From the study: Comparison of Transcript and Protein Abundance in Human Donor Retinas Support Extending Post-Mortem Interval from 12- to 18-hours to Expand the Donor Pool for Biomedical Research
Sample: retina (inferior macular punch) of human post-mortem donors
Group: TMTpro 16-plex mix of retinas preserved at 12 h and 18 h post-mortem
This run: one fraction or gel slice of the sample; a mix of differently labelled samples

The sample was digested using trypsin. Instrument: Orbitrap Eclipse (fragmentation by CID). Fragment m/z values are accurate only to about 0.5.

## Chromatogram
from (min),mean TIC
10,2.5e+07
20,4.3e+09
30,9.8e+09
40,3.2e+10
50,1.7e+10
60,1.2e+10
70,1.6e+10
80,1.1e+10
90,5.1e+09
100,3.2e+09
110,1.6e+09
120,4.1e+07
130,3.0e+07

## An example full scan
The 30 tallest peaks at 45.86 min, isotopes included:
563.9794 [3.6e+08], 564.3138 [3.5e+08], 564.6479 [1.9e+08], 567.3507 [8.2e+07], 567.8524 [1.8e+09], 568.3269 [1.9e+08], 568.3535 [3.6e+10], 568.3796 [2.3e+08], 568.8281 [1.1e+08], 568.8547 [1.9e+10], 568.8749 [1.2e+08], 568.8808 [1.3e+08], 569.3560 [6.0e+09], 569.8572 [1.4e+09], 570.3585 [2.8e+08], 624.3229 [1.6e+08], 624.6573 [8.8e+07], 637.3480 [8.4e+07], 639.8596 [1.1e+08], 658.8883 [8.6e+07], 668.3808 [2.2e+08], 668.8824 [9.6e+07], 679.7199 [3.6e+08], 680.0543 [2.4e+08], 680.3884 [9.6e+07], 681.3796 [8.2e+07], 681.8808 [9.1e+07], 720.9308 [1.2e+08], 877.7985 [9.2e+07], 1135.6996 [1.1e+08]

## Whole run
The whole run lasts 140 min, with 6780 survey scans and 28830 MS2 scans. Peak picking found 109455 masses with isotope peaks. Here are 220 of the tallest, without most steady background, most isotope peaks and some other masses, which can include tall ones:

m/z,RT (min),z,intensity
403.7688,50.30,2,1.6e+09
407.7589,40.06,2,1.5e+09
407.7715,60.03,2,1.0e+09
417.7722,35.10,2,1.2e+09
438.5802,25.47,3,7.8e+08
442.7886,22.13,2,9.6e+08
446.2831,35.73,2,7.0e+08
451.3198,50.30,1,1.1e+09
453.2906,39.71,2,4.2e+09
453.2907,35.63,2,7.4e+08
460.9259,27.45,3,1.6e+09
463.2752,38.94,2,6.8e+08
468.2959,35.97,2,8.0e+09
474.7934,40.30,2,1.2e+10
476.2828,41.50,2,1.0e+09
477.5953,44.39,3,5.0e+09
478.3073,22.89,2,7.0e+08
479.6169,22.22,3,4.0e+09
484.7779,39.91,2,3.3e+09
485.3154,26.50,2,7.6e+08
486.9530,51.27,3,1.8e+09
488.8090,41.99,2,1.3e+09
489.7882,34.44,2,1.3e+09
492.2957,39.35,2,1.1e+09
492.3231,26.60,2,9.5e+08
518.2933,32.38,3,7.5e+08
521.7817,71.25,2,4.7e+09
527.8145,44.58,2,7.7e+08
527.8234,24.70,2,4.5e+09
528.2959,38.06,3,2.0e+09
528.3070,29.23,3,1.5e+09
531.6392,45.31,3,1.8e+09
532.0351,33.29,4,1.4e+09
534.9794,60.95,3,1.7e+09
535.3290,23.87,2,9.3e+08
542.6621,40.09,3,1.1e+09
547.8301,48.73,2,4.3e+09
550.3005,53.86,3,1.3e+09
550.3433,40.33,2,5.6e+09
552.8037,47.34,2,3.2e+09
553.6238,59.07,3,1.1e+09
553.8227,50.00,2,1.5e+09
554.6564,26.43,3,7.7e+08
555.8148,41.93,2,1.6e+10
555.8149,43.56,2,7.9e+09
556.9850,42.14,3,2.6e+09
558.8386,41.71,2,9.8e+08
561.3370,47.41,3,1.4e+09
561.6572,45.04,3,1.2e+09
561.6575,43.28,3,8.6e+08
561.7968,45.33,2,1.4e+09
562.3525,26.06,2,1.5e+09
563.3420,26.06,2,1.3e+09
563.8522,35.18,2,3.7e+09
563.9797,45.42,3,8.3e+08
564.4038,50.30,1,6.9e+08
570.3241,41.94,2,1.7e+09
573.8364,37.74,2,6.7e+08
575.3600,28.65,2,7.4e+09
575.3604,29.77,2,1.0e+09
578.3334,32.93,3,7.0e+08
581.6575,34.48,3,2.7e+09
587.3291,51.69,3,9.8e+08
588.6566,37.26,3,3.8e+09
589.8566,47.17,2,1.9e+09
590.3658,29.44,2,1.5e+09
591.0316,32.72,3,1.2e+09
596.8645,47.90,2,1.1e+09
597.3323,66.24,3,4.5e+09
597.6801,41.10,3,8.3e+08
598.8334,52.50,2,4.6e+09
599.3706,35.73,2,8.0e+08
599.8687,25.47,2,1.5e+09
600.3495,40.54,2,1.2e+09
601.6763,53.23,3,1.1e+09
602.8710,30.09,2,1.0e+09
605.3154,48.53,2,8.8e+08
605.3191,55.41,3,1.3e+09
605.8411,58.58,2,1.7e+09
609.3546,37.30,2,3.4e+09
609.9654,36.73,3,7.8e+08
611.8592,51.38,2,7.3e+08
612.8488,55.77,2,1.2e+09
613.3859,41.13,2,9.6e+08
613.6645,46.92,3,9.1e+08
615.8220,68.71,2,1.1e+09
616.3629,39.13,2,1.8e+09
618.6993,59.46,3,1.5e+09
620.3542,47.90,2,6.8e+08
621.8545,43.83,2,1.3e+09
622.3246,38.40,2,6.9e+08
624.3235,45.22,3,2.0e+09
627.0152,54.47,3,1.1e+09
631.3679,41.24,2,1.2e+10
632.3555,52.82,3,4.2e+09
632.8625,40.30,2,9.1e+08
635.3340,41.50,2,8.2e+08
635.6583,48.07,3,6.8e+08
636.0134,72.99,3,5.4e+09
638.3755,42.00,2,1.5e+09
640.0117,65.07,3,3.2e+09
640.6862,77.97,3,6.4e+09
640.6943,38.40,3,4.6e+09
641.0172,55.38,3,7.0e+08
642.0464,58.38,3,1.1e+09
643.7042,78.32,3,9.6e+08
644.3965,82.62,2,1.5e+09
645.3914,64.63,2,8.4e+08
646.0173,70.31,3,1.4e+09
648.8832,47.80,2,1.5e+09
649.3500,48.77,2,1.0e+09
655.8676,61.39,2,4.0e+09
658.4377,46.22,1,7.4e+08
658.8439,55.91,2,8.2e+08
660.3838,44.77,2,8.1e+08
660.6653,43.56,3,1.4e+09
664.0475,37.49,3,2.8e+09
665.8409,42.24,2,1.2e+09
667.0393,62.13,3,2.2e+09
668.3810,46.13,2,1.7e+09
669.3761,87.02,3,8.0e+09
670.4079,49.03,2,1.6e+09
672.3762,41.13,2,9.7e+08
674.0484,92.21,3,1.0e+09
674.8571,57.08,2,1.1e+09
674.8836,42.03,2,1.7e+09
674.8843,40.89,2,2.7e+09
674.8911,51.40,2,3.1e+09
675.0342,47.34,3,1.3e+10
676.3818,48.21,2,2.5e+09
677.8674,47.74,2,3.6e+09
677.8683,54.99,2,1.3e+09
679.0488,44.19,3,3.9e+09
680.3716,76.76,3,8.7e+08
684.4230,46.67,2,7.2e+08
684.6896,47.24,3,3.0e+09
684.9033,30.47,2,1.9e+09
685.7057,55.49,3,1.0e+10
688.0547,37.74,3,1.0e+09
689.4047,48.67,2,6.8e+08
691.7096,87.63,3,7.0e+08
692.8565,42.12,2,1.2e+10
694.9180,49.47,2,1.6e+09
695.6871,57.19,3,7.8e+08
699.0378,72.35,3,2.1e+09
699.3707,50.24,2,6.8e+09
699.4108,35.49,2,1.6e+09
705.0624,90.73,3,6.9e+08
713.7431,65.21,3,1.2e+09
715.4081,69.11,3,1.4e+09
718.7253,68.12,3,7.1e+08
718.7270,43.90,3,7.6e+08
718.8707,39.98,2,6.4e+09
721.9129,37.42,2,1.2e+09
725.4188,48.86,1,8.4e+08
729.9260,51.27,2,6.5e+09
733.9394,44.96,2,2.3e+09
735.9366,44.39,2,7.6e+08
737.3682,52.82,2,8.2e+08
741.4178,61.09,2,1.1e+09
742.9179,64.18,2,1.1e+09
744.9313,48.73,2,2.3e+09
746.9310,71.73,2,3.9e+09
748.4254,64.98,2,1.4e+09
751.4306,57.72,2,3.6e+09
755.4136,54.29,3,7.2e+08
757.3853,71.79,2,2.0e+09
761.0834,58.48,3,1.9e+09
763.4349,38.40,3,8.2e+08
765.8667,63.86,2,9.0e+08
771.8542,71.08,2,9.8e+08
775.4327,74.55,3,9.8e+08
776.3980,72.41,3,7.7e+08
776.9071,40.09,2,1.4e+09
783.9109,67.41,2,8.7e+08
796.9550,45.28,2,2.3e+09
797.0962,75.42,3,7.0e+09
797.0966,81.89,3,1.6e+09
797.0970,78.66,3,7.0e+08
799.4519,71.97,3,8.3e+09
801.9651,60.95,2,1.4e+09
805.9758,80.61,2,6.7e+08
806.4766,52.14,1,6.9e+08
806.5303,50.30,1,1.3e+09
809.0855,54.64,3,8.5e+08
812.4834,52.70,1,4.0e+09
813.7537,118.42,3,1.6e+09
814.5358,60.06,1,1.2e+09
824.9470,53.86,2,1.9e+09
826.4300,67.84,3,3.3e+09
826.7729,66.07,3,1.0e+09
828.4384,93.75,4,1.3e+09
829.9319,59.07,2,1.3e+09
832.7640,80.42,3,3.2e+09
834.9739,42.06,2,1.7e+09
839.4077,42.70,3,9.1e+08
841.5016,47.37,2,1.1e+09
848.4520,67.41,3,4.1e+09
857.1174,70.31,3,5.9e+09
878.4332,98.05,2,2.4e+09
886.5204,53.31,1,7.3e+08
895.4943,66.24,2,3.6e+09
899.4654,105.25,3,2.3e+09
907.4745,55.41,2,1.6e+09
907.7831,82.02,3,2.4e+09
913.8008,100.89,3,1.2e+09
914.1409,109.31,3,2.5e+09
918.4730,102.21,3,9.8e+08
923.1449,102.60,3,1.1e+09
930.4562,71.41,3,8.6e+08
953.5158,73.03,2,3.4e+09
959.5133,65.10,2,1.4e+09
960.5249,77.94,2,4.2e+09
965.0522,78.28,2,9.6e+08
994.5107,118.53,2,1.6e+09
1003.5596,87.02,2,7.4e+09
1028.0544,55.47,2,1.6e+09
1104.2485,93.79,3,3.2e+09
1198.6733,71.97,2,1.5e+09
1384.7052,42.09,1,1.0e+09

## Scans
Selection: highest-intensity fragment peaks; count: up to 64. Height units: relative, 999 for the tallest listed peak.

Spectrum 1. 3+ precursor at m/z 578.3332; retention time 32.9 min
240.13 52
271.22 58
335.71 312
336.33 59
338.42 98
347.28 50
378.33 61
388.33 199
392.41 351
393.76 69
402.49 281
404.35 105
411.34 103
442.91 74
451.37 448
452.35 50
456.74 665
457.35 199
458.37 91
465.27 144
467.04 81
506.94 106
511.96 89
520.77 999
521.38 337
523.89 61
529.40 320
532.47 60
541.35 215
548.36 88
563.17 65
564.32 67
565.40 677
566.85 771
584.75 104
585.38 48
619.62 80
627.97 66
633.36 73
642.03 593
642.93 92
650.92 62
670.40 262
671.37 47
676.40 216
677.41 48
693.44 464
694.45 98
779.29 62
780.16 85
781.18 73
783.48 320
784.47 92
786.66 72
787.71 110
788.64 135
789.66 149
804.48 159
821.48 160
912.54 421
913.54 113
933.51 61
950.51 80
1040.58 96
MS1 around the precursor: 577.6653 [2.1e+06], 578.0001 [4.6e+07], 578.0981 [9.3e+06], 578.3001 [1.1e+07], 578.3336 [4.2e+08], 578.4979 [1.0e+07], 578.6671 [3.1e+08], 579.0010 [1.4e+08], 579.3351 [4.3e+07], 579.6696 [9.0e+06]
Ranking: {"[+304.2071]-VHELEQQNK[+304.2071]": "firm, 99%"}
Protein: Neurofilament light polypeptide (NEFL, P07196)
Annotation: 271.22 = b2++, 335.71 = b3++, 347.28 = y3++, 392.41 = b4++, 404.35 = b1, 411.34 = y4++, 451.37 = y1, 452.35 = y1 iso1, 456.74 = b5++, 511.96 = b6-H2O++, 520.77 = b6++, 532.47 = y6++, 541.35 = b2, 548.36 = y2-NH3, 565.40 = y2, 584.75 = b7++, 642.03 = b8++, 670.40 = b3, 671.37 = b3 iso1, 676.40 = y3-NH3, 677.41 = y3-NH3 iso1, 693.44 = y3, 694.45 = y3 iso1, 783.48 = b4, 784.47 = b4 iso1, 804.48 = y4-NH3, 821.48 = y4, 912.54 = b5, 913.54 = b5 iso1, 933.51 = y5-NH3, 950.51 = y5, 1040.58 = b6

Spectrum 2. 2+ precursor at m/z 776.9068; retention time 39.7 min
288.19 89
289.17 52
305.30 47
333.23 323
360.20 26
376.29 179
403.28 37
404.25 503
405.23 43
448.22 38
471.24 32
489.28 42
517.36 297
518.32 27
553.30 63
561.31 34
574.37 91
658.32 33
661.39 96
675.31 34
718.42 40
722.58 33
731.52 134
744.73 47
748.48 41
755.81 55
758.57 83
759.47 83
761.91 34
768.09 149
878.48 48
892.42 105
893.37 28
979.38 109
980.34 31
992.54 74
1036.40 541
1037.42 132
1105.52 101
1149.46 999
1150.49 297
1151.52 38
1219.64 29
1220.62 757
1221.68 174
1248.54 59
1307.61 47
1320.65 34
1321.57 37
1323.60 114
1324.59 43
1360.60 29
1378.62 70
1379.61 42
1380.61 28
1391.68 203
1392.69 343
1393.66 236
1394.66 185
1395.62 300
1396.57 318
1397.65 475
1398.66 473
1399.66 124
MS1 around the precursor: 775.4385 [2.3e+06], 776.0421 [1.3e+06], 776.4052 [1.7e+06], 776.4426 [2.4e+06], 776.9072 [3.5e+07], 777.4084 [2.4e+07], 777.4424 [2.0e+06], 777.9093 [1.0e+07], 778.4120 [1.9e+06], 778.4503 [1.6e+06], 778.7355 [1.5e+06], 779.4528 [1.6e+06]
Ranking: {"[+304.2071]-VIGSGC[+57.0215]NLDSAR": "firm, 99%"}
Protein: L-lactate dehydrogenase A chain (LDHA, P00338) (or a close relative)
Annotation: 333.23 = y3, 376.29 = a1, 404.25 = b1, 405.23 = b1 iso1, 448.22 = y4, 489.28 = a2, 517.36 = b2, 518.32 = b2 iso1, 561.31 = y5, 574.37 = b3, 658.32 = y6-NH3, 661.39 = b4, 675.31 = y6, 718.42 = b5, 768.09 = p-H2O++, 878.48 = b6, 892.42 = y8, 893.37 = y8 iso1, 979.38 = y9, 980.34 = y9 iso1, 992.54 = b7, 1036.40 = y10, 1037.42 = y10 iso1, 1105.52 = b8, 1149.46 = y11, 1150.49 = y11 iso1, 1220.62 = b9, 1221.68 = b9 iso1, 1307.61 = b10, 1360.60 = b11-H2O, 1378.62 = b11, 1379.61 = b11 iso1

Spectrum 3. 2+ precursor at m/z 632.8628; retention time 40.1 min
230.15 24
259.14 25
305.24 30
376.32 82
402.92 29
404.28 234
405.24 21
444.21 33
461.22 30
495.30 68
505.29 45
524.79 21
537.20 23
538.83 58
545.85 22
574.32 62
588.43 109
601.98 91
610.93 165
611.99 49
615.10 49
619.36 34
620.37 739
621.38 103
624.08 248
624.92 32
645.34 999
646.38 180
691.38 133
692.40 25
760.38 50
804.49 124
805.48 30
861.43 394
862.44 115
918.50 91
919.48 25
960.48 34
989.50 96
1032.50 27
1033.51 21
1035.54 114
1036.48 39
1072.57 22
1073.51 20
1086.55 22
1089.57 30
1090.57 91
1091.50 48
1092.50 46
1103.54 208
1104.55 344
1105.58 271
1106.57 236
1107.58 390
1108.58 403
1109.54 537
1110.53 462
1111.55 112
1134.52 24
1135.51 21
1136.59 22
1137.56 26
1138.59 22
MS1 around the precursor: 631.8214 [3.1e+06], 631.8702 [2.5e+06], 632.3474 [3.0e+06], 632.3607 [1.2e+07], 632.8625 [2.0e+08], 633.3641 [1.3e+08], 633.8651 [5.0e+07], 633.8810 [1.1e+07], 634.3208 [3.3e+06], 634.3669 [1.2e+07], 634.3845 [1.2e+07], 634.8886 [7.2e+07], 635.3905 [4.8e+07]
Ranking: {"[+304.2071]-VTDALNATR": "firm, 99%"}
Protein: 60 kDa heat shock protein, mitochondrial (HSPD1, P10809)
Annotation: 259.14 = y2-NH3, 376.32 = a1, 404.28 = b1, 405.24 = b1 iso1, 444.21 = y4-NH3, 461.22 = y4, 505.29 = b2, 574.32 = y5, 620.37 = b3, 621.38 = b3 iso1, 624.08 = p-H2O++, 645.34 = y6, 646.38 = y6 iso1, 691.38 = b4, 692.40 = b4 iso1, 760.38 = y7, 804.49 = b5, 805.48 = b5 iso1, 861.43 = y8, 862.44 = y8 iso1, 918.50 = b6, 919.48 = b6 iso1, 989.50 = b7, 1072.57 = b8-H2O, 1090.57 = b8, 1091.50 = b8 iso1

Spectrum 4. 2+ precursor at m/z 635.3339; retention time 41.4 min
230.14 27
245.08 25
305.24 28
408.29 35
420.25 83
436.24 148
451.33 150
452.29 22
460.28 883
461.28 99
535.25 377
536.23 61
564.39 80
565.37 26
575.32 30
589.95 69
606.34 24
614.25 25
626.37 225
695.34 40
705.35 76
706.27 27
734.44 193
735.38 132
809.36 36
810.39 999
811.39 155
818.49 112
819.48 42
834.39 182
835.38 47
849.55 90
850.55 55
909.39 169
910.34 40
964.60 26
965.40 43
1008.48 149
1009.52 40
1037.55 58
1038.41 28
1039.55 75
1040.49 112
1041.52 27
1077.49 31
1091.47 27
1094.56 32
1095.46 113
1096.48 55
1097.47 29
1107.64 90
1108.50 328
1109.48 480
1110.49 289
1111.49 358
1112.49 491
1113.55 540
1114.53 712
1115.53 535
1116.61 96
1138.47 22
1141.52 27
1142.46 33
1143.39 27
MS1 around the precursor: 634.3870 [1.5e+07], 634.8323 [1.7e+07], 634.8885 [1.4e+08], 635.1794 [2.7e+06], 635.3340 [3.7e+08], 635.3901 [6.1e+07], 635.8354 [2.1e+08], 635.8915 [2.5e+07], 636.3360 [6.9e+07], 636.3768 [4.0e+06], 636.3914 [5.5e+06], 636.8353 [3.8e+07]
Ranking: {"[+304.2071]-MVC[+57.0215]DVVSR": "firm, 99%"}
Protein: Guanine nucleotide-binding protein G(o) subunit alpha (GNAO1, P09471)
Annotation: 245.08 = y2-NH3, 408.29 = a1, 436.24 = b1, 460.28 = y4, 461.28 = y4 iso1, 535.25 = b2, 536.23 = b2 iso1, 575.32 = y5, 626.37 = p-H2O++, 695.34 = b3, 810.39 = b4, 811.39 = b4 iso1, 834.39 = y7, 835.38 = y7 iso1, 909.39 = b5, 910.34 = b5 iso1, 1008.48 = b6, 1009.52 = b6 iso1, 1077.49 = b7-H2O, 1095.46 = b7, 1096.48 = b7 iso1

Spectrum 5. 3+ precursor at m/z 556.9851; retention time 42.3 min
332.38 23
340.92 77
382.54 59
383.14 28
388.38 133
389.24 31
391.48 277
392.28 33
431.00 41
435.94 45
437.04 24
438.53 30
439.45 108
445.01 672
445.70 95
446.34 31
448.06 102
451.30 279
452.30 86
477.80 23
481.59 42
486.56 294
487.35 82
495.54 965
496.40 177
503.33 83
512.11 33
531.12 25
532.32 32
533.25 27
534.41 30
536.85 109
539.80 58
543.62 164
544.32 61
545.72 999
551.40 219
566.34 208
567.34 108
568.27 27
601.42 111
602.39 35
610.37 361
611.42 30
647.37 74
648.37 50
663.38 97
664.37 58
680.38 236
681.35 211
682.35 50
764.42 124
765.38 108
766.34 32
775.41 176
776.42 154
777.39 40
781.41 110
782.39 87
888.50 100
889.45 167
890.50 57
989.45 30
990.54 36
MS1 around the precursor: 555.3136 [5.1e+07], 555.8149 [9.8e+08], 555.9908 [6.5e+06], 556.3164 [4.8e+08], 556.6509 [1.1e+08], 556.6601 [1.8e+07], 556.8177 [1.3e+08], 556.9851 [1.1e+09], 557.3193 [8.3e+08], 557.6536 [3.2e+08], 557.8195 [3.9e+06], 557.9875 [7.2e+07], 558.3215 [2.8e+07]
Ranking: {"[+304.2071]-QVDQLTNDK[+304.2071]": "firm, 99%"}
Protein: Vimentin (VIM, P08670)
Annotation: 388.38 = b4++, 391.48 = y4++, 445.01 = b5++, 448.06 = y5++, 451.30 = y1, 452.30 = y1 iso1, 495.54 = b6++, 532.32 = b2, 566.34 = y2, 647.37 = b3, 663.38 = y3-NH3, 680.38 = y3, 764.42 = y4-NH3, 775.41 = b4, 781.41 = y4, 888.50 = b5, 989.45 = b6

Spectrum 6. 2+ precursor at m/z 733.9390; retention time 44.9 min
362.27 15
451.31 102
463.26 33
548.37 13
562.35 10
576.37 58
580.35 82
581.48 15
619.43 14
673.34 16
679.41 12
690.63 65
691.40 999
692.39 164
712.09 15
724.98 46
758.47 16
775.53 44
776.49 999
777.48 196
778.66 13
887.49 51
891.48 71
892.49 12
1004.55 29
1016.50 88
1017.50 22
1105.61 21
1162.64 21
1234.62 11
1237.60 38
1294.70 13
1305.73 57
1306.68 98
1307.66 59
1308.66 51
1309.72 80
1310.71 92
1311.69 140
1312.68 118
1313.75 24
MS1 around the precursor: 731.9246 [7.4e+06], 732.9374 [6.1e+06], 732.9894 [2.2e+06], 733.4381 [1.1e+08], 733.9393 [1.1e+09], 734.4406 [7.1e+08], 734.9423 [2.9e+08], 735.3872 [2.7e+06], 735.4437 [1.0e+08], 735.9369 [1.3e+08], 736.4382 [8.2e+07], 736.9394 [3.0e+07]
Ranking: {"[+304.2071]-GTLDPVEK[+304.2071]": "firm, 99%"}
Protein: Heat shock cognate 71 kDa protein (HSPA8, P11142)
Annotation: 451.31 = y1, 463.26 = b2, 548.37 = a3, 562.35 = y2-H2O, 576.37 = b3, 580.35 = y2, 581.48 = y2 iso1, 673.34 = b4-H2O, 679.41 = y3, 691.40 = b4, 692.39 = b4 iso1, 724.98 = p-H2O++, 758.47 = y4-H2O, 776.49 = y4, 777.48 = y4 iso1, 887.49 = b6, 891.48 = y5, 892.49 = y5 iso1, 1004.55 = y6, 1016.50 = b7, 1017.50 = b7 iso1, 1105.61 = y7

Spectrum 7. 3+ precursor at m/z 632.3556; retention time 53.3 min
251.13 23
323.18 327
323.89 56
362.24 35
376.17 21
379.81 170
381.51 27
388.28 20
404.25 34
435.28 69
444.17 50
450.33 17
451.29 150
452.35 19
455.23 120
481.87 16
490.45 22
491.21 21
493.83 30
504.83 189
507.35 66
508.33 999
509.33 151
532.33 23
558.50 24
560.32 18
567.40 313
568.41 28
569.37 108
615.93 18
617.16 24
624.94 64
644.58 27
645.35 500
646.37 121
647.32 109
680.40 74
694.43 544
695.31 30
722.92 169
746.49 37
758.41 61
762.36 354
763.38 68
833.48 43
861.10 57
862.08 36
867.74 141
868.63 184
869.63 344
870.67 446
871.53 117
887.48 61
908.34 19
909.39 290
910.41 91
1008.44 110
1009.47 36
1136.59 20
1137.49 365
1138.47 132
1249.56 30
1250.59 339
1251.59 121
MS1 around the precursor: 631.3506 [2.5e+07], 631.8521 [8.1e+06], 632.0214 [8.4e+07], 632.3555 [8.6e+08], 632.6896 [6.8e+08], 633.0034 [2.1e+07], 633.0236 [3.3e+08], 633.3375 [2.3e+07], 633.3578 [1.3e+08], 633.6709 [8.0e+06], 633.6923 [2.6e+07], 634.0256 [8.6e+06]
Ranking: {"[+304.2071]-VQDDFVEIHGK[+304.2071]": "firm, 99%"}
Protein: Alpha-crystallin A chain (CRYAA, P02489)
Annotation: 323.18 = y3++, 376.17 = a1, 379.81 = y4++, 404.25 = b1, 435.28 = y5-H2O++, 444.17 = y5++, 451.29 = y1, 452.35 = y1 iso1, 455.23 = b5++ or y9+++, 493.83 = y6++, 504.83 = b6++, 508.33 = y2, 509.33 = y2 iso1, 532.33 = b2, 567.40 = y7++, 569.37 = b7++, 624.94 = y8++, 645.35 = y3, 646.37 = y3 iso1, 694.43 = b9++, 722.92 = b10++, 746.49 = y10++, 758.41 = y4, 762.36 = b4, 763.38 = b4 iso1, 887.48 = y5, 909.39 = b5, 910.41 = b5 iso1, 1008.44 = b6, 1009.47 = b6 iso1, 1137.49 = b7, 1138.47 = b7 iso1, 1250.59 = b8, 1251.59 = b8 iso1

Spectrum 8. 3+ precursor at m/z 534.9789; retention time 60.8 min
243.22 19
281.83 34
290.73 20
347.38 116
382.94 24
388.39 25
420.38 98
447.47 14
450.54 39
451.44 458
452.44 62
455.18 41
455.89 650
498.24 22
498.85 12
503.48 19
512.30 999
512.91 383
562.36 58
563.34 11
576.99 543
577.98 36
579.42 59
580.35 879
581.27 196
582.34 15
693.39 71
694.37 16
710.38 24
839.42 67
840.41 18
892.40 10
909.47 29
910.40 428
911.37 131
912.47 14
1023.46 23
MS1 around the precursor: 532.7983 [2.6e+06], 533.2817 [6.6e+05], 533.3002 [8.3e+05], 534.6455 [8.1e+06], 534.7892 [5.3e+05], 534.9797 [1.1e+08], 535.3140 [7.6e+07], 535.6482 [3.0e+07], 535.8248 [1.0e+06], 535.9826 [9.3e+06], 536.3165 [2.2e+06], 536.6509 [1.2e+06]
Ranking: {"[+304.2071]-YIEEAIEK[+304.2071]": "firm, 99%"}
Protein: Glutamine synthetase (GLUL, P15104)
Annotation: 347.38 = y3++, 382.94 = y4++, 420.38 = b4++, 451.44 = y1, 452.44 = y1 iso1, 455.89 = b5++, 562.36 = y2-H2O, 576.99 = b7++, 580.35 = y2, 693.39 = y3, 694.37 = y3 iso1, 710.38 = b3, 839.42 = b4, 840.41 = b4 iso1, 910.40 = b5, 911.37 = b5 iso1, 1023.46 = b6

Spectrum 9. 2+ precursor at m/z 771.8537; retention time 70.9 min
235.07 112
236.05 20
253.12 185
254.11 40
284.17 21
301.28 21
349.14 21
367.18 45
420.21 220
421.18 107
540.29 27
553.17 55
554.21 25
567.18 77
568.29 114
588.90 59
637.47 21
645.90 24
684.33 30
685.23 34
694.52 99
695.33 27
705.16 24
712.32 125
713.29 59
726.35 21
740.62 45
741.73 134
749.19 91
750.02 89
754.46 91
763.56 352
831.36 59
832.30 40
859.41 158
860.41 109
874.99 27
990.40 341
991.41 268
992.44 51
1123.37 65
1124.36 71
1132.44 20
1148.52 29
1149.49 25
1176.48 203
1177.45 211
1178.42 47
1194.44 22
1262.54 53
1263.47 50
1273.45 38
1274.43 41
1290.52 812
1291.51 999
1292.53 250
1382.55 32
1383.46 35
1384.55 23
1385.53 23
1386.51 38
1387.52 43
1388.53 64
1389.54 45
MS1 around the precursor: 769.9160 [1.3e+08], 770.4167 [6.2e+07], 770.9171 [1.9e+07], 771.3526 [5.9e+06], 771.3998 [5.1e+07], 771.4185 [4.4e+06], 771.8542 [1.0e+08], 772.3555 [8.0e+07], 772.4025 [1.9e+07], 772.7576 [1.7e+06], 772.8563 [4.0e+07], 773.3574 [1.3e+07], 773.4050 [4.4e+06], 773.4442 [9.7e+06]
Ranking: {"[+304.2071]-DYEFMWNPH": "firm, 99%"}
Protein: Creatine kinase B-type (CKB, P12277)
Annotation: 235.07 = y2-H2O, 253.12 = y2, 349.14 = y3-H2O, 367.18 = y3, 420.21 = b1, 553.17 = y4, 554.21 = y4 iso1, 712.32 = b3, 713.29 = b3 iso1, 859.41 = b4, 860.41 = b4 iso1, 990.40 = b5, 991.41 = b5 iso1, 1123.37 = y8, 1148.52 = a6, 1176.48 = b6, 1262.54 = a7, 1273.45 = b7-NH3, 1290.52 = b7, 1387.52 = b8

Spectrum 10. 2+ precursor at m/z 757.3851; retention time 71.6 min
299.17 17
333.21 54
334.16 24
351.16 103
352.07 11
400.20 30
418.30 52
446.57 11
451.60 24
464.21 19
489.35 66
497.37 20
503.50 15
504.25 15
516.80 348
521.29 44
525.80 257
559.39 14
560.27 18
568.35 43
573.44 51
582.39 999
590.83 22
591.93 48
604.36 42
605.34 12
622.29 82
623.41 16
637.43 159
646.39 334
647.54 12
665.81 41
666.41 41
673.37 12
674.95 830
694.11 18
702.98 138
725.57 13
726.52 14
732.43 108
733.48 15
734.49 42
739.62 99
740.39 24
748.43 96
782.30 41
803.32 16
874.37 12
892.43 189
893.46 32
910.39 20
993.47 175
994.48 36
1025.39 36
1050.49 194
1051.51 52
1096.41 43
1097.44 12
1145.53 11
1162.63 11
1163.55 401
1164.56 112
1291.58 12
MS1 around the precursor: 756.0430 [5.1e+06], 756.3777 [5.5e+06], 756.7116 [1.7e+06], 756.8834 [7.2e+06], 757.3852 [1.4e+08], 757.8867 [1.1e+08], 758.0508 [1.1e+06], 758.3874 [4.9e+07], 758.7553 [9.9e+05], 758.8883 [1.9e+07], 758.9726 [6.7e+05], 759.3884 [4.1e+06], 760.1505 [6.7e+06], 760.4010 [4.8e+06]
Ranking: {"[+304.2071]-LADQC[+57.0215]TGLQGF": "firm, 99%"}
Protein: Tubulin alpha-1A chain (TUBA1A, Q71U36) (or a close relative)
Annotation: 333.21 = y3-H2O, 351.16 = y3, 352.07 = y3 iso1, 418.30 = b1, 464.21 = y4, 489.35 = b2, 521.29 = y5, 604.36 = b3, 622.29 = y6, 623.41 = y6 iso1, 732.43 = b4, 733.48 = b4 iso1, 748.43 = p-H2O++, 782.30 = y7, 892.43 = b5, 993.47 = b6, 994.48 = b6 iso1, 1025.39 = y9, 1050.49 = b7, 1051.51 = b7 iso1, 1096.41 = y10, 1097.44 = y10 iso1, 1163.55 = b8, 1164.56 = b8 iso1

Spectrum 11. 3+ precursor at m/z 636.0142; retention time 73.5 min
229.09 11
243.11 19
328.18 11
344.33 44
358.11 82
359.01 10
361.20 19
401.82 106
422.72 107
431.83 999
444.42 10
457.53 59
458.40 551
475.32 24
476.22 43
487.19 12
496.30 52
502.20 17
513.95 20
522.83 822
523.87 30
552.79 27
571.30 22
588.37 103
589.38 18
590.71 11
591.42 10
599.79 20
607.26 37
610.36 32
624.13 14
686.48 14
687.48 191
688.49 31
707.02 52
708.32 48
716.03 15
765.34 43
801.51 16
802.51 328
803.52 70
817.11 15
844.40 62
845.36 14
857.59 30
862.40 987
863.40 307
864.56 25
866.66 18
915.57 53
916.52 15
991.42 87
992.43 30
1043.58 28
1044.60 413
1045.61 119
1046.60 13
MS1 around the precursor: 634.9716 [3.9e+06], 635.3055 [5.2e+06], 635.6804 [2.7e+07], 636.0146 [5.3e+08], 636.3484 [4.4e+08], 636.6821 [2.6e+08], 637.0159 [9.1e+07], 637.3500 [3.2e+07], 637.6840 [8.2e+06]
Ranking: {"[+304.2071]-AVLVDLEPGTMDSVR": "firm, 99%"}
Protein: Tubulin beta-4B chain (TUBB4B, P68371) (or a close relative)
Annotation: 401.82 = b5++, 422.72 = y8-H2O++, 431.83 = y8++, 458.40 = b6++, 475.32 = b2, 476.22 = y4, 496.30 = y9++, 522.83 = b7++, 552.79 = y10++, 571.30 = b8++, 588.37 = b3, 589.38 = b3 iso1, 607.26 = y5, 610.36 = y11++, 687.48 = b4, 688.49 = b4 iso1, 707.02 = b11-H2O++, 708.32 = y6, 765.34 = y7, 802.51 = b5, 803.52 = b5 iso1, 844.40 = y8-H2O, 845.36 = y8-H2O iso1, 857.59 = b14-H2O++, 862.40 = y8, 863.40 = y8 iso1, 915.57 = b6, 916.52 = b6 iso1, 991.42 = y9, 992.43 = y9 iso1, 1044.60 = b7, 1045.61 = b7 iso1

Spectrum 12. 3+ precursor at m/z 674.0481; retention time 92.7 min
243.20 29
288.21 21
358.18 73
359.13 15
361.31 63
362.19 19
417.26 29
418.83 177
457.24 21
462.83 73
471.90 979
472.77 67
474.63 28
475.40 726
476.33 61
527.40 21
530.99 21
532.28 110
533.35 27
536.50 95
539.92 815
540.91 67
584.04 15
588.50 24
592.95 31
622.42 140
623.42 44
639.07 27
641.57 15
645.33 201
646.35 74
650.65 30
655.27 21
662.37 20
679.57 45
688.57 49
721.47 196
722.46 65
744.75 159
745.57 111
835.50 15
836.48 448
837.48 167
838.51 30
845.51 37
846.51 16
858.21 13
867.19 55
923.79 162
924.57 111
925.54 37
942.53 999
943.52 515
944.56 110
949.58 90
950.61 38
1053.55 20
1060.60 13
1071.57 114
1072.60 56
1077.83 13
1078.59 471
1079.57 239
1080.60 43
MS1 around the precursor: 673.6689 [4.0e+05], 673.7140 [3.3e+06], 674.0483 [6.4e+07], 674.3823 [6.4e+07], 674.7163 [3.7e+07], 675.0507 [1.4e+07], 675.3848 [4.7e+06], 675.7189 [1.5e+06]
Ranking: {"[+304.2071]-AVFVDLEPTVIDEIR": "firm, 99%"}
Protein: Tubulin alpha-4A chain (TUBA4A, P68366)
Annotation: 288.21 = y2, 417.26 = y3, 418.83 = b5++, 457.24 = b2-H2O, 471.90 = y8++, 475.40 = b2, 476.33 = b2 iso1, 532.28 = y4, 533.35 = y4 iso1, 536.50 = y9++, 539.92 = b7++, 588.50 = b8++, 592.95 = y10++, 622.42 = b3, 623.42 = b3 iso1, 639.07 = b9++, 645.33 = y5, 646.35 = y5 iso1, 688.57 = b10++, 721.47 = b4, 722.46 = b4 iso1, 744.75 = b11++, 836.48 = b5, 837.48 = b5 iso1, 845.51 = y7, 846.51 = y7 iso1, 867.19 = b13++, 923.79 = b14++, 942.53 = y8, 943.52 = y8 iso1, 949.58 = b6, 950.61 = b6 iso1, 1071.57 = y9, 1072.60 = y9 iso1, 1078.59 = b7, 1079.57 = b7 iso1

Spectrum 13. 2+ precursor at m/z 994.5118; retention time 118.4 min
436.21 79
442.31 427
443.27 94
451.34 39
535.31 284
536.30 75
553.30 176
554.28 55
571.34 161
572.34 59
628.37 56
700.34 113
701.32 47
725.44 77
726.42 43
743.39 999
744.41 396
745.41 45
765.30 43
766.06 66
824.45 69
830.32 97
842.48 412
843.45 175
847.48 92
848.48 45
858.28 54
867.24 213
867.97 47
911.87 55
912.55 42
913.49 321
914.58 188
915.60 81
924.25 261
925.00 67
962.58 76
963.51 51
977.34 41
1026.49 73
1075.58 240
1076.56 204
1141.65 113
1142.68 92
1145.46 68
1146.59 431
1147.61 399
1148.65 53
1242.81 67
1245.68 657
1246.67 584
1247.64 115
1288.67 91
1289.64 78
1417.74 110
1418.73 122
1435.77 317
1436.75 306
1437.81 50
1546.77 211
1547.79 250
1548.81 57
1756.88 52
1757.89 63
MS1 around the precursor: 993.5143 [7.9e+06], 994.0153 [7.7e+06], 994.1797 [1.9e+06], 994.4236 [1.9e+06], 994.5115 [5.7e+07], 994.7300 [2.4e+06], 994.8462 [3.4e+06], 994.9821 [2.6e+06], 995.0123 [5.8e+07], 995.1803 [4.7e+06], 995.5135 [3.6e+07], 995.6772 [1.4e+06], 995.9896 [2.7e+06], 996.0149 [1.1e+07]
Ranking: {"[+42.0106]-VNPTVFFDIAVDGEPLGR": "firm, 99%"}
Protein: Peptidyl-prolyl cis-trans isomerase A (PPIA, P62937)
Annotation: 436.21 = b4-H2O, 442.31 = y4, 443.27 = y4 iso1, 535.31 = b5-H2O, 553.30 = b5, 571.34 = y5, 572.34 = y5 iso1, 628.37 = y6, 700.34 = b6, 701.32 = b6 iso1, 725.44 = y7-H2O, 743.39 = y7, 744.41 = y7 iso1, 824.45 = y8-H2O, 830.32 = b7-NH3, 842.48 = y8, 843.45 = y8 iso1, 847.48 = b7, 848.48 = b7 iso1, 867.24 = y16++, 913.49 = y9, 914.58 = y9 iso1, 924.25 = y17++, 962.58 = b8, 963.51 = b8 iso1, 1026.49 = y10, 1075.58 = b9, 1076.56 = b9 iso1, 1141.65 = y11, 1142.68 = y11 iso1, 1146.59 = b10, 1245.68 = b11, 1246.67 = b11 iso1, 1288.67 = y12, 1289.64 = y12 iso1, 1417.74 = b13, 1418.73 = y13-NH3, 1435.77 = y13, 1436.75 = y13 iso1, 1546.77 = b14, 1547.79 = b14 iso1, 1756.88 = b16, 1757.89 = b16 iso1

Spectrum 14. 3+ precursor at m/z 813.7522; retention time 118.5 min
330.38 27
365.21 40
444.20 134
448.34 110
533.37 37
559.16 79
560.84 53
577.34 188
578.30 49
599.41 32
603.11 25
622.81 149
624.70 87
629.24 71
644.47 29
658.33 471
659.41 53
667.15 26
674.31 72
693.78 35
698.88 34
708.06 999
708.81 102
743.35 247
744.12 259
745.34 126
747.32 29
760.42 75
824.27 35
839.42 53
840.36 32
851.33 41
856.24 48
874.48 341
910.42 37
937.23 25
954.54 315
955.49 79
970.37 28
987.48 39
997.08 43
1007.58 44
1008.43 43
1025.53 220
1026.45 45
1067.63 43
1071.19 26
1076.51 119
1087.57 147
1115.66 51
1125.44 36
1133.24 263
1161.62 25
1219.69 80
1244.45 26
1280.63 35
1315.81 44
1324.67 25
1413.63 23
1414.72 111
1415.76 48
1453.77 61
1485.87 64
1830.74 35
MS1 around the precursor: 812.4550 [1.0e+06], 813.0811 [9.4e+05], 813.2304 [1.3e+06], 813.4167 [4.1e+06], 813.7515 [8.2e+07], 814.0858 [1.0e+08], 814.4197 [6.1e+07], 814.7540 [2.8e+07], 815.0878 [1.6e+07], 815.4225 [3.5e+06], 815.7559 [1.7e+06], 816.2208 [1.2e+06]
Ranking: {"[+304.2071]-ILLDQVEEAVADFDEC[+57.0215]IR": "firm, 99%"}
Protein: Mitochondrial import receptor subunit TOM70 (TOMM70, O94826)
Annotation: 444.20 = b5++, 448.34 = y3, 577.34 = y4, 578.30 = y4 iso1, 622.81 = b8++, 644.47 = b3, 658.33 = b9++, 674.31 = y5-H2O, 708.06 = b10++, 743.35 = b11++, 839.42 = y6, 840.36 = y6 iso1, 874.48 = b13++, 954.54 = y7, 955.49 = y7 iso1, 1007.58 = y8-H2O, 1025.53 = y8, 1026.45 = y8 iso1, 1067.63 = b16-H2O++, 1076.51 = b16++, 1115.66 = b7, 1133.24 = b17++, 1315.81 = b9, 1324.67 = y11, 1414.72 = b10, 1415.76 = b10 iso1, 1453.77 = y12, 1485.87 = b11

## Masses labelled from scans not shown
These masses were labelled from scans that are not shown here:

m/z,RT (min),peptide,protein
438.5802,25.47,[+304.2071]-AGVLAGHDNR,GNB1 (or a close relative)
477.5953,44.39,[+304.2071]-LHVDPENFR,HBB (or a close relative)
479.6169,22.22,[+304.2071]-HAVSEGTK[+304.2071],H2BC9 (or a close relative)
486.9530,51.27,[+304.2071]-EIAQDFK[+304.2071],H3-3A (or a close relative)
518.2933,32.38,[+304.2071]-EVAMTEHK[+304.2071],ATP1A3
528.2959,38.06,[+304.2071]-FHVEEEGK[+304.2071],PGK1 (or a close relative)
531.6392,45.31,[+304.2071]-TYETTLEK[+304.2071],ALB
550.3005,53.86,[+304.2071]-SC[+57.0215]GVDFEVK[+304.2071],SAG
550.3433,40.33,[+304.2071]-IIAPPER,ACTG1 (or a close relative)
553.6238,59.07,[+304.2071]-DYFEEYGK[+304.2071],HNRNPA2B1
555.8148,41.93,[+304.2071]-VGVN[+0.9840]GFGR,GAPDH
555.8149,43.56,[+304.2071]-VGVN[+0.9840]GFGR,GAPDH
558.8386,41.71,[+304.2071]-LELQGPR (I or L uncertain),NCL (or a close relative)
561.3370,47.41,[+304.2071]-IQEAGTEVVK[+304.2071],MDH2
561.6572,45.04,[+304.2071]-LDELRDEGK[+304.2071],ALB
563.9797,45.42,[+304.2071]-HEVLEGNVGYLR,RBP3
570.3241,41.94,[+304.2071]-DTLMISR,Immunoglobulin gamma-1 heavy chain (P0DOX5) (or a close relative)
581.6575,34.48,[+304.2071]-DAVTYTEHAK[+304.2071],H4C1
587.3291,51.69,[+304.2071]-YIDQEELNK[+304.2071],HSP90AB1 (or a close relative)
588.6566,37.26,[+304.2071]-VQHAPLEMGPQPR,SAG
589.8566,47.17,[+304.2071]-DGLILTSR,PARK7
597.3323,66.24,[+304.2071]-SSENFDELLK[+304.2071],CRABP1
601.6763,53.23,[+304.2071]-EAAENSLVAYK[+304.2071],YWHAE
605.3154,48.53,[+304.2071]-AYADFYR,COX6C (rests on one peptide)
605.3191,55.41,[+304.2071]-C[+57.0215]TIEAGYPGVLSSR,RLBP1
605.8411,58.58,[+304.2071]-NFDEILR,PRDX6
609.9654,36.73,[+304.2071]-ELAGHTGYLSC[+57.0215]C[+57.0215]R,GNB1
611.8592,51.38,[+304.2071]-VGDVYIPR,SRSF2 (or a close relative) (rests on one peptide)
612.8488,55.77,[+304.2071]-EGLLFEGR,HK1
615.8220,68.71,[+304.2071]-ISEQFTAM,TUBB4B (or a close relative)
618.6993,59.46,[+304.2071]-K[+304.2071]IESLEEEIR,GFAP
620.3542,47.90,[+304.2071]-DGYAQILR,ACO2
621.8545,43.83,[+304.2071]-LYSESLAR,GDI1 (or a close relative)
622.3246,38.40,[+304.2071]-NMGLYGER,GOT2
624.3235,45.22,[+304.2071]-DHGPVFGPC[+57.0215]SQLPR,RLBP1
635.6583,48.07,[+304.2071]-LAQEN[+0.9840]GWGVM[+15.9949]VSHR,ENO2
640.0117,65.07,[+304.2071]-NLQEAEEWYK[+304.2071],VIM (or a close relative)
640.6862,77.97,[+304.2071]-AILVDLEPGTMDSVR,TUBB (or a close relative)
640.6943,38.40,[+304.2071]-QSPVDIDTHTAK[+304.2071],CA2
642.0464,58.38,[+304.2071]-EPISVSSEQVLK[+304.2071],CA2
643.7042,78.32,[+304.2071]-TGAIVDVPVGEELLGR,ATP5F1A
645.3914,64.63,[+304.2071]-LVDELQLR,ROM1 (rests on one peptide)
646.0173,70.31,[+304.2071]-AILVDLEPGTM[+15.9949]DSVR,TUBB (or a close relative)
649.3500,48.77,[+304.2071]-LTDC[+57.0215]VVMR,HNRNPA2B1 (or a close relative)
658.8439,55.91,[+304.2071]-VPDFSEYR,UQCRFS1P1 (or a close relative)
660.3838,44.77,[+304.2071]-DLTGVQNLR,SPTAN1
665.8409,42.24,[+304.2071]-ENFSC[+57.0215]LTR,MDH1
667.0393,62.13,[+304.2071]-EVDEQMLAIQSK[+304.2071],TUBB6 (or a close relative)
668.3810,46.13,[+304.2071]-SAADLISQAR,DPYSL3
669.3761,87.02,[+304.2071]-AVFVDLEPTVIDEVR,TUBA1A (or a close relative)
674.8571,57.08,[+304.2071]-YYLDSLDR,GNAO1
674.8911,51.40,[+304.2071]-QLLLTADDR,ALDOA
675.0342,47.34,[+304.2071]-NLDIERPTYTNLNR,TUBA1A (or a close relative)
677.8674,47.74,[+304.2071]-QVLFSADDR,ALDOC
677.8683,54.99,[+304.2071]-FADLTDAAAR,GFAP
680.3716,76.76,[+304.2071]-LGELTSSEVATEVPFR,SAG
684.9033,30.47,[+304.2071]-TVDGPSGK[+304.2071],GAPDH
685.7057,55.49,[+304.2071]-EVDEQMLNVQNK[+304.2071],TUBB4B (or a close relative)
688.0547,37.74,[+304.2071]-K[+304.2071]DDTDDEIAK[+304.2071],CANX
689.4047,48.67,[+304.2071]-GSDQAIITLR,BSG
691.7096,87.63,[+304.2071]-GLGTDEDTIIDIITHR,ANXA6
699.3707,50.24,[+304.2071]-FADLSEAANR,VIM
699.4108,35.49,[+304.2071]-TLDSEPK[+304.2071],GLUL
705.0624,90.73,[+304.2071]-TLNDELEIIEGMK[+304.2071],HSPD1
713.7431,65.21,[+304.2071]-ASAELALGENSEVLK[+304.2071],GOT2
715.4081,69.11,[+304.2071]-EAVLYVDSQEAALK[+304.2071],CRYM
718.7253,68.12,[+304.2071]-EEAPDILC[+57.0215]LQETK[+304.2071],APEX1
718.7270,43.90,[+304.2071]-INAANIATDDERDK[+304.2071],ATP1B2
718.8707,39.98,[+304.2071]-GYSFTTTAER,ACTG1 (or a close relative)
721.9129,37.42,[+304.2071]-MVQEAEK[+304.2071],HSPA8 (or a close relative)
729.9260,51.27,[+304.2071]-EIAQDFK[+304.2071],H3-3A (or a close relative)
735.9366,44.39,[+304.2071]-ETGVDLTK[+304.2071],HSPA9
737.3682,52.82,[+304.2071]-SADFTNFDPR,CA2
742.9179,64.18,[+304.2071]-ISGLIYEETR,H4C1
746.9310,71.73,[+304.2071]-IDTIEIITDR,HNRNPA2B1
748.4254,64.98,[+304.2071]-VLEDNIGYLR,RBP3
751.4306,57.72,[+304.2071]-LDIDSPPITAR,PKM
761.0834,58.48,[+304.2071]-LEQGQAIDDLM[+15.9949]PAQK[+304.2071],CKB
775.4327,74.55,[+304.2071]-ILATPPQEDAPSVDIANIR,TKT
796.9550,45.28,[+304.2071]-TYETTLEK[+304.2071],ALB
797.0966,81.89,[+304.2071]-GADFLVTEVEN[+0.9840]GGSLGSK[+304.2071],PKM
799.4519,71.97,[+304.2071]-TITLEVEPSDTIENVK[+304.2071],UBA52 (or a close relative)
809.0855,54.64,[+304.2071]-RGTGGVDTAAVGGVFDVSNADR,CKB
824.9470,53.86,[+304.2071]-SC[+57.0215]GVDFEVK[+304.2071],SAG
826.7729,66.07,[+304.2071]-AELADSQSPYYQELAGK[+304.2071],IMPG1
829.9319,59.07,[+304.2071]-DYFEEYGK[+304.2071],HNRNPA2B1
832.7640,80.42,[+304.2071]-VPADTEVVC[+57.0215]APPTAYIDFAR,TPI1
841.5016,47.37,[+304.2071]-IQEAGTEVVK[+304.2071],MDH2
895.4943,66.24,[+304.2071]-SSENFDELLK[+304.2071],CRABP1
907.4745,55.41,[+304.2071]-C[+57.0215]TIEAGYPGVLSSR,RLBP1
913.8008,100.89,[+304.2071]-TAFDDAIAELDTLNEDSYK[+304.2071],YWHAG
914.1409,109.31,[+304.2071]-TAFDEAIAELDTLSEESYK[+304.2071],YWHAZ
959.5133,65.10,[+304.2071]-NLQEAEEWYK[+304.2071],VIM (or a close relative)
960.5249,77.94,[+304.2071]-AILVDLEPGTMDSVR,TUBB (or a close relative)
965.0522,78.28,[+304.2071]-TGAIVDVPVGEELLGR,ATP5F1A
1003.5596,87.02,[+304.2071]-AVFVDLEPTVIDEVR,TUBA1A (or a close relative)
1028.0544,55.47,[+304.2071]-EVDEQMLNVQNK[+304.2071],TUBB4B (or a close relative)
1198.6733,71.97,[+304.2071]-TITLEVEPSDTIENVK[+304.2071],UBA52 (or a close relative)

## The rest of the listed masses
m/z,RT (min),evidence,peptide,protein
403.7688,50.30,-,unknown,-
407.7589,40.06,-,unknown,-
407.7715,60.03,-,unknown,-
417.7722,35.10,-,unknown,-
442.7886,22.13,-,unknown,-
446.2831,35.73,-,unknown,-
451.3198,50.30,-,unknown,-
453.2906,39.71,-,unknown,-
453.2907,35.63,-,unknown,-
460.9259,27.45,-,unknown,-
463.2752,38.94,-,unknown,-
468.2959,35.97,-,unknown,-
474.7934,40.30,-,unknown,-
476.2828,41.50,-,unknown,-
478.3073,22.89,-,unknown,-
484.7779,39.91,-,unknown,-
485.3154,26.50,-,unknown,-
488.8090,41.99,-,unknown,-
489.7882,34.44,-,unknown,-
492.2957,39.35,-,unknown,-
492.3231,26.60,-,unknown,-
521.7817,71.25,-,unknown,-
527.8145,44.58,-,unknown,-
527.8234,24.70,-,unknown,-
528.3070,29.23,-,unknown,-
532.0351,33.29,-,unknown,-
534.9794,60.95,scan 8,[+304.2071]-YIEEAIEK[+304.2071],GLUL
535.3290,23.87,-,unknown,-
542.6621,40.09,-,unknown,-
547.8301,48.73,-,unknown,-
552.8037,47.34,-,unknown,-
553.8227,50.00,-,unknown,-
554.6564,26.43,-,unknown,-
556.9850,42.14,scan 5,[+304.2071]-QVDQLTNDK[+304.2071],VIM
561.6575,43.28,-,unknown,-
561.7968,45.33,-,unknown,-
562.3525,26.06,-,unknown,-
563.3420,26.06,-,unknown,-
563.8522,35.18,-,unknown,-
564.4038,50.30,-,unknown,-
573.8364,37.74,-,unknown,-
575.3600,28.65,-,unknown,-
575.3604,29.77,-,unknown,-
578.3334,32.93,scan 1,[+304.2071]-VHELEQQNK[+304.2071],NEFL
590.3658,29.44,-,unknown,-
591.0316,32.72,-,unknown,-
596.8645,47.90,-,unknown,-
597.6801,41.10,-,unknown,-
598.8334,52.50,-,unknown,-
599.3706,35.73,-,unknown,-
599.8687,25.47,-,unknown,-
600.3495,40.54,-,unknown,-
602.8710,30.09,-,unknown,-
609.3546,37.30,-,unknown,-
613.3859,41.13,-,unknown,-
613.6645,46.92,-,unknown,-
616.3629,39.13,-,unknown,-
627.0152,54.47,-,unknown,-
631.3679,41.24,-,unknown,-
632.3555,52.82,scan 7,[+304.2071]-VQDDFVEIHGK[+304.2071],CRYAA
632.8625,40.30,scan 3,[+304.2071]-VTDALNATR,HSPD1
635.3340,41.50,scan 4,[+304.2071]-MVC[+57.0215]DVVSR,GNAO1
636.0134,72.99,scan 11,[+304.2071]-AVLVDLEPGTMDSVR,TUBB4B (or a close relative)
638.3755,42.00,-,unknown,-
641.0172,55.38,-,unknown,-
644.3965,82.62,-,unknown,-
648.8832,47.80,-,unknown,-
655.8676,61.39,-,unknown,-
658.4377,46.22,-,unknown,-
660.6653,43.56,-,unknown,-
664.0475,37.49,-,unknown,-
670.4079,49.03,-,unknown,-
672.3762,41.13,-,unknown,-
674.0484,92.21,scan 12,[+304.2071]-AVFVDLEPTVIDEIR,TUBA4A
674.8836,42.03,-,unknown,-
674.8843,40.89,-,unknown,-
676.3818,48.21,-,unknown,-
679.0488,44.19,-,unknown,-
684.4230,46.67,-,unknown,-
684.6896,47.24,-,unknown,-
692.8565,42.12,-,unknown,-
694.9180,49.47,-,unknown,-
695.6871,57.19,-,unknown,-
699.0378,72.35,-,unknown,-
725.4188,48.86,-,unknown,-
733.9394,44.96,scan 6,[+304.2071]-GTLDPVEK[+304.2071],HSPA8
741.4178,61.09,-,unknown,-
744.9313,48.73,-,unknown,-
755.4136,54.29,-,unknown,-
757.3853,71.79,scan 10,[+304.2071]-LADQC[+57.0215]TGLQGF,TUBA1A (or a close relative)
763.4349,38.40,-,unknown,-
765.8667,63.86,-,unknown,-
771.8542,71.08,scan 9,[+304.2071]-DYEFMWNPH,CKB
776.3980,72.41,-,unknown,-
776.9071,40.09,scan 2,[+304.2071]-VIGSGC[+57.0215]NLDSAR,LDHA (or a close relative)
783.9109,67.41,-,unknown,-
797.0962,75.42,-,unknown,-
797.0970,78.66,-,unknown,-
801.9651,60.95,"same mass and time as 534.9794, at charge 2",[+304.2071]-YIEEAIEK[+304.2071],GLUL
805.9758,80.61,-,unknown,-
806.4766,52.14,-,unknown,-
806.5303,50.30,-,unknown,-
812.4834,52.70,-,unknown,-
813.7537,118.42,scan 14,[+304.2071]-ILLDQVEEAVADFDEC[+57.0215]IR,TOMM70
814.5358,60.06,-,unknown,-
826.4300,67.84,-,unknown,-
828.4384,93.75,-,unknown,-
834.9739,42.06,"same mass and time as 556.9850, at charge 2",[+304.2071]-QVDQLTNDK[+304.2071],VIM
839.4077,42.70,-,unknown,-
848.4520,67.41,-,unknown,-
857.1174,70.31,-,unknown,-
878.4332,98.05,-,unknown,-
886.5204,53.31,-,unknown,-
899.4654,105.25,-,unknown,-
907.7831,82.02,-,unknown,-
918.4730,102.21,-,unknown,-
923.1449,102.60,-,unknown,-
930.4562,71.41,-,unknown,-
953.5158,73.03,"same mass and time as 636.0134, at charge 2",[+304.2071]-AVLVDLEPGTMDSVR,TUBB4B (or a close relative)
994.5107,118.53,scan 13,[+42.0106]-VNPTVFFDIAVDGEPLGR,PPIA
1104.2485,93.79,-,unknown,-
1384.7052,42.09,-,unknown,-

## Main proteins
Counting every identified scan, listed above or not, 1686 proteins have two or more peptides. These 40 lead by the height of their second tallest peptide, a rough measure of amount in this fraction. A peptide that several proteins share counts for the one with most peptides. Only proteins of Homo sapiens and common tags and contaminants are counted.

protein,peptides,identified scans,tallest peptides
"Tubulin alpha-1A chain (TUBA1A, Q71U36) (or a close relative)",26,120,1.3e+10 8.0e+09 2.0e+09
"Histone H3.3 (H3-3A, P84243) (or a close relative)",4,11,3.6e+10 6.5e+09 1.3e+07
"Actin, cytoplasmic 2 (ACTG1, P63261) (or a close relative)",14,32,6.4e+09 5.6e+09 2.6e+09
"Tubulin beta-4B chain (TUBB4B, P68371) (or a close relative)",28,135,1.0e+10 5.4e+09 1.1e+09
"Fructose-bisphosphate aldolase C (ALDOC, P09972)",11,15,4.5e+09 3.6e+09 1.4e+08
"Vimentin (VIM, P08670)",16,34,6.8e+09 3.2e+09 2.6e+09
"Glyceraldehyde-3-phosphate dehydrogenase (GAPDH, P04406)",19,47,1.6e+10 1.9e+09 1.3e+09
"S-arrestin (SAG, P10523)",16,29,3.8e+09 1.9e+09 8.7e+08
"Pyruvate kinase PKM (PKM, P14618)",20,76,3.6e+09 1.6e+09 5.8e+08
"Retinaldehyde-binding protein 1 (RLBP1, P12271)",10,50,2.0e+09 1.6e+09 3.1e+08
"Glutamine synthetase (GLUL, P15104)",13,24,1.7e+09 1.6e+09 1.5e+08
"Heterogeneous nuclear ribonucleoproteins A2/B1 (HNRNPA2B1, P22626)",13,26,3.9e+09 1.3e+09 1.0e+09
"Glial fibrillary acidic protein (GFAP, P14136)",8,10,1.5e+09 1.3e+09 1.3e+08
"Albumin (ALB, P02768)",19,43,2.3e+09 1.2e+09 1.0e+09
"Heat shock cognate 71 kDa protein (HSPA8, P11142)",15,35,2.3e+09 1.2e+09 3.8e+08
"Carbonic anhydrase 2 (CA2, P00918)",11,16,4.6e+09 1.1e+09 8.2e+08
"Histone H4 (H4C1, P62805)",5,8,2.7e+09 1.1e+09 7.3e+06
"Creatine kinase B-type (CKB, P12277)",20,51,1.9e+09 9.8e+08 8.5e+08
"Retinol-binding protein 3 (RBP3, P10745)",31,41,1.4e+09 8.3e+08 3.5e+08
"Guanine nucleotide-binding protein G(o) subunit alpha (GNAO1, P09471)",8,10,1.1e+09 8.2e+08 4.5e+08
"Guanine nucleotide-binding protein G(I)/G(S)/G(T) subunit beta-1 (GNB1, P62873)",8,15,7.8e+08 7.8e+08 4.5e+08
"Dihydropyrimidinase-related protein 3 (DPYSL3, Q14195)",16,27,1.7e+09 7.3e+08 4.3e+08
"Aspartate aminotransferase, mitochondrial (GOT2, P00505)",9,23,1.2e+09 6.9e+08 9.9e+07
"60 kDa heat shock protein, mitochondrial (HSPD1, P10809)",6,15,9.1e+08 6.9e+08 2.1e+07
"Malate dehydrogenase, mitochondrial (MDH2, P40926)",5,5,1.4e+09 6.9e+08 1.4e+08
"Hexokinase-1 (HK1, P19367)",15,29,1.2e+09 6.4e+08 5.0e+08
"ATP synthase F(1) complex subunit alpha, mitochondrial (ATP5F1A, P25705)",17,24,9.6e+08 6.0e+08 5.3e+08
"Heterochromatin protein 1-binding protein 3 (HP1BP3, Q5SSJ5)",2,2,1.1e+09 5.6e+08
"Phosphoglycerate kinase 1 (PGK1, P00558)",11,16,2.0e+09 5.5e+08 4.3e+08
"Spectrin alpha chain, non-erythrocytic 1 (SPTAN1, Q13813)",41,48,8.1e+08 5.4e+08 5.0e+08
"Sodium/potassium-transporting ATPase subunit alpha-1 (ATP1A1, P05023)",9,12,5.7e+08 5.4e+08 3.8e+08
"Annexin A6 (ANXA6, P08133)",11,13,7.0e+08 5.3e+08 1.2e+08
"Transketolase (TKT, P29401)",9,13,9.8e+08 5.3e+08 1.1e+08
"Sodium/potassium-transporting ATPase subunit beta-2 (ATP1B2, P14415)",3,5,7.6e+08 5.2e+08 1.7e+08
"Brain acid soluble protein 1 (BASP1, P80723)",7,10,5.5e+08 5.0e+08 2.7e+08
"Clathrin heavy chain 1 (CLTC, Q00610)",25,33,6.3e+08 4.5e+08 3.8e+08
"Cellular retinoic acid-binding protein 1 (CRABP1, P29762)",6,50,4.5e+09 4.2e+08 8.2e+07
"14-3-3 protein epsilon (YWHAE, P62258)",11,37,1.1e+09 4.1e+08 2.7e+08
"Heterogeneous nuclear ribonucleoprotein K (HNRNPK, P61978)",6,14,6.1e+08 4.1e+08 1.2e+08
"T-complex protein 1 subunit theta (CCT8, P50990)",6,6,4.7e+08 4.1e+08 2.0e+08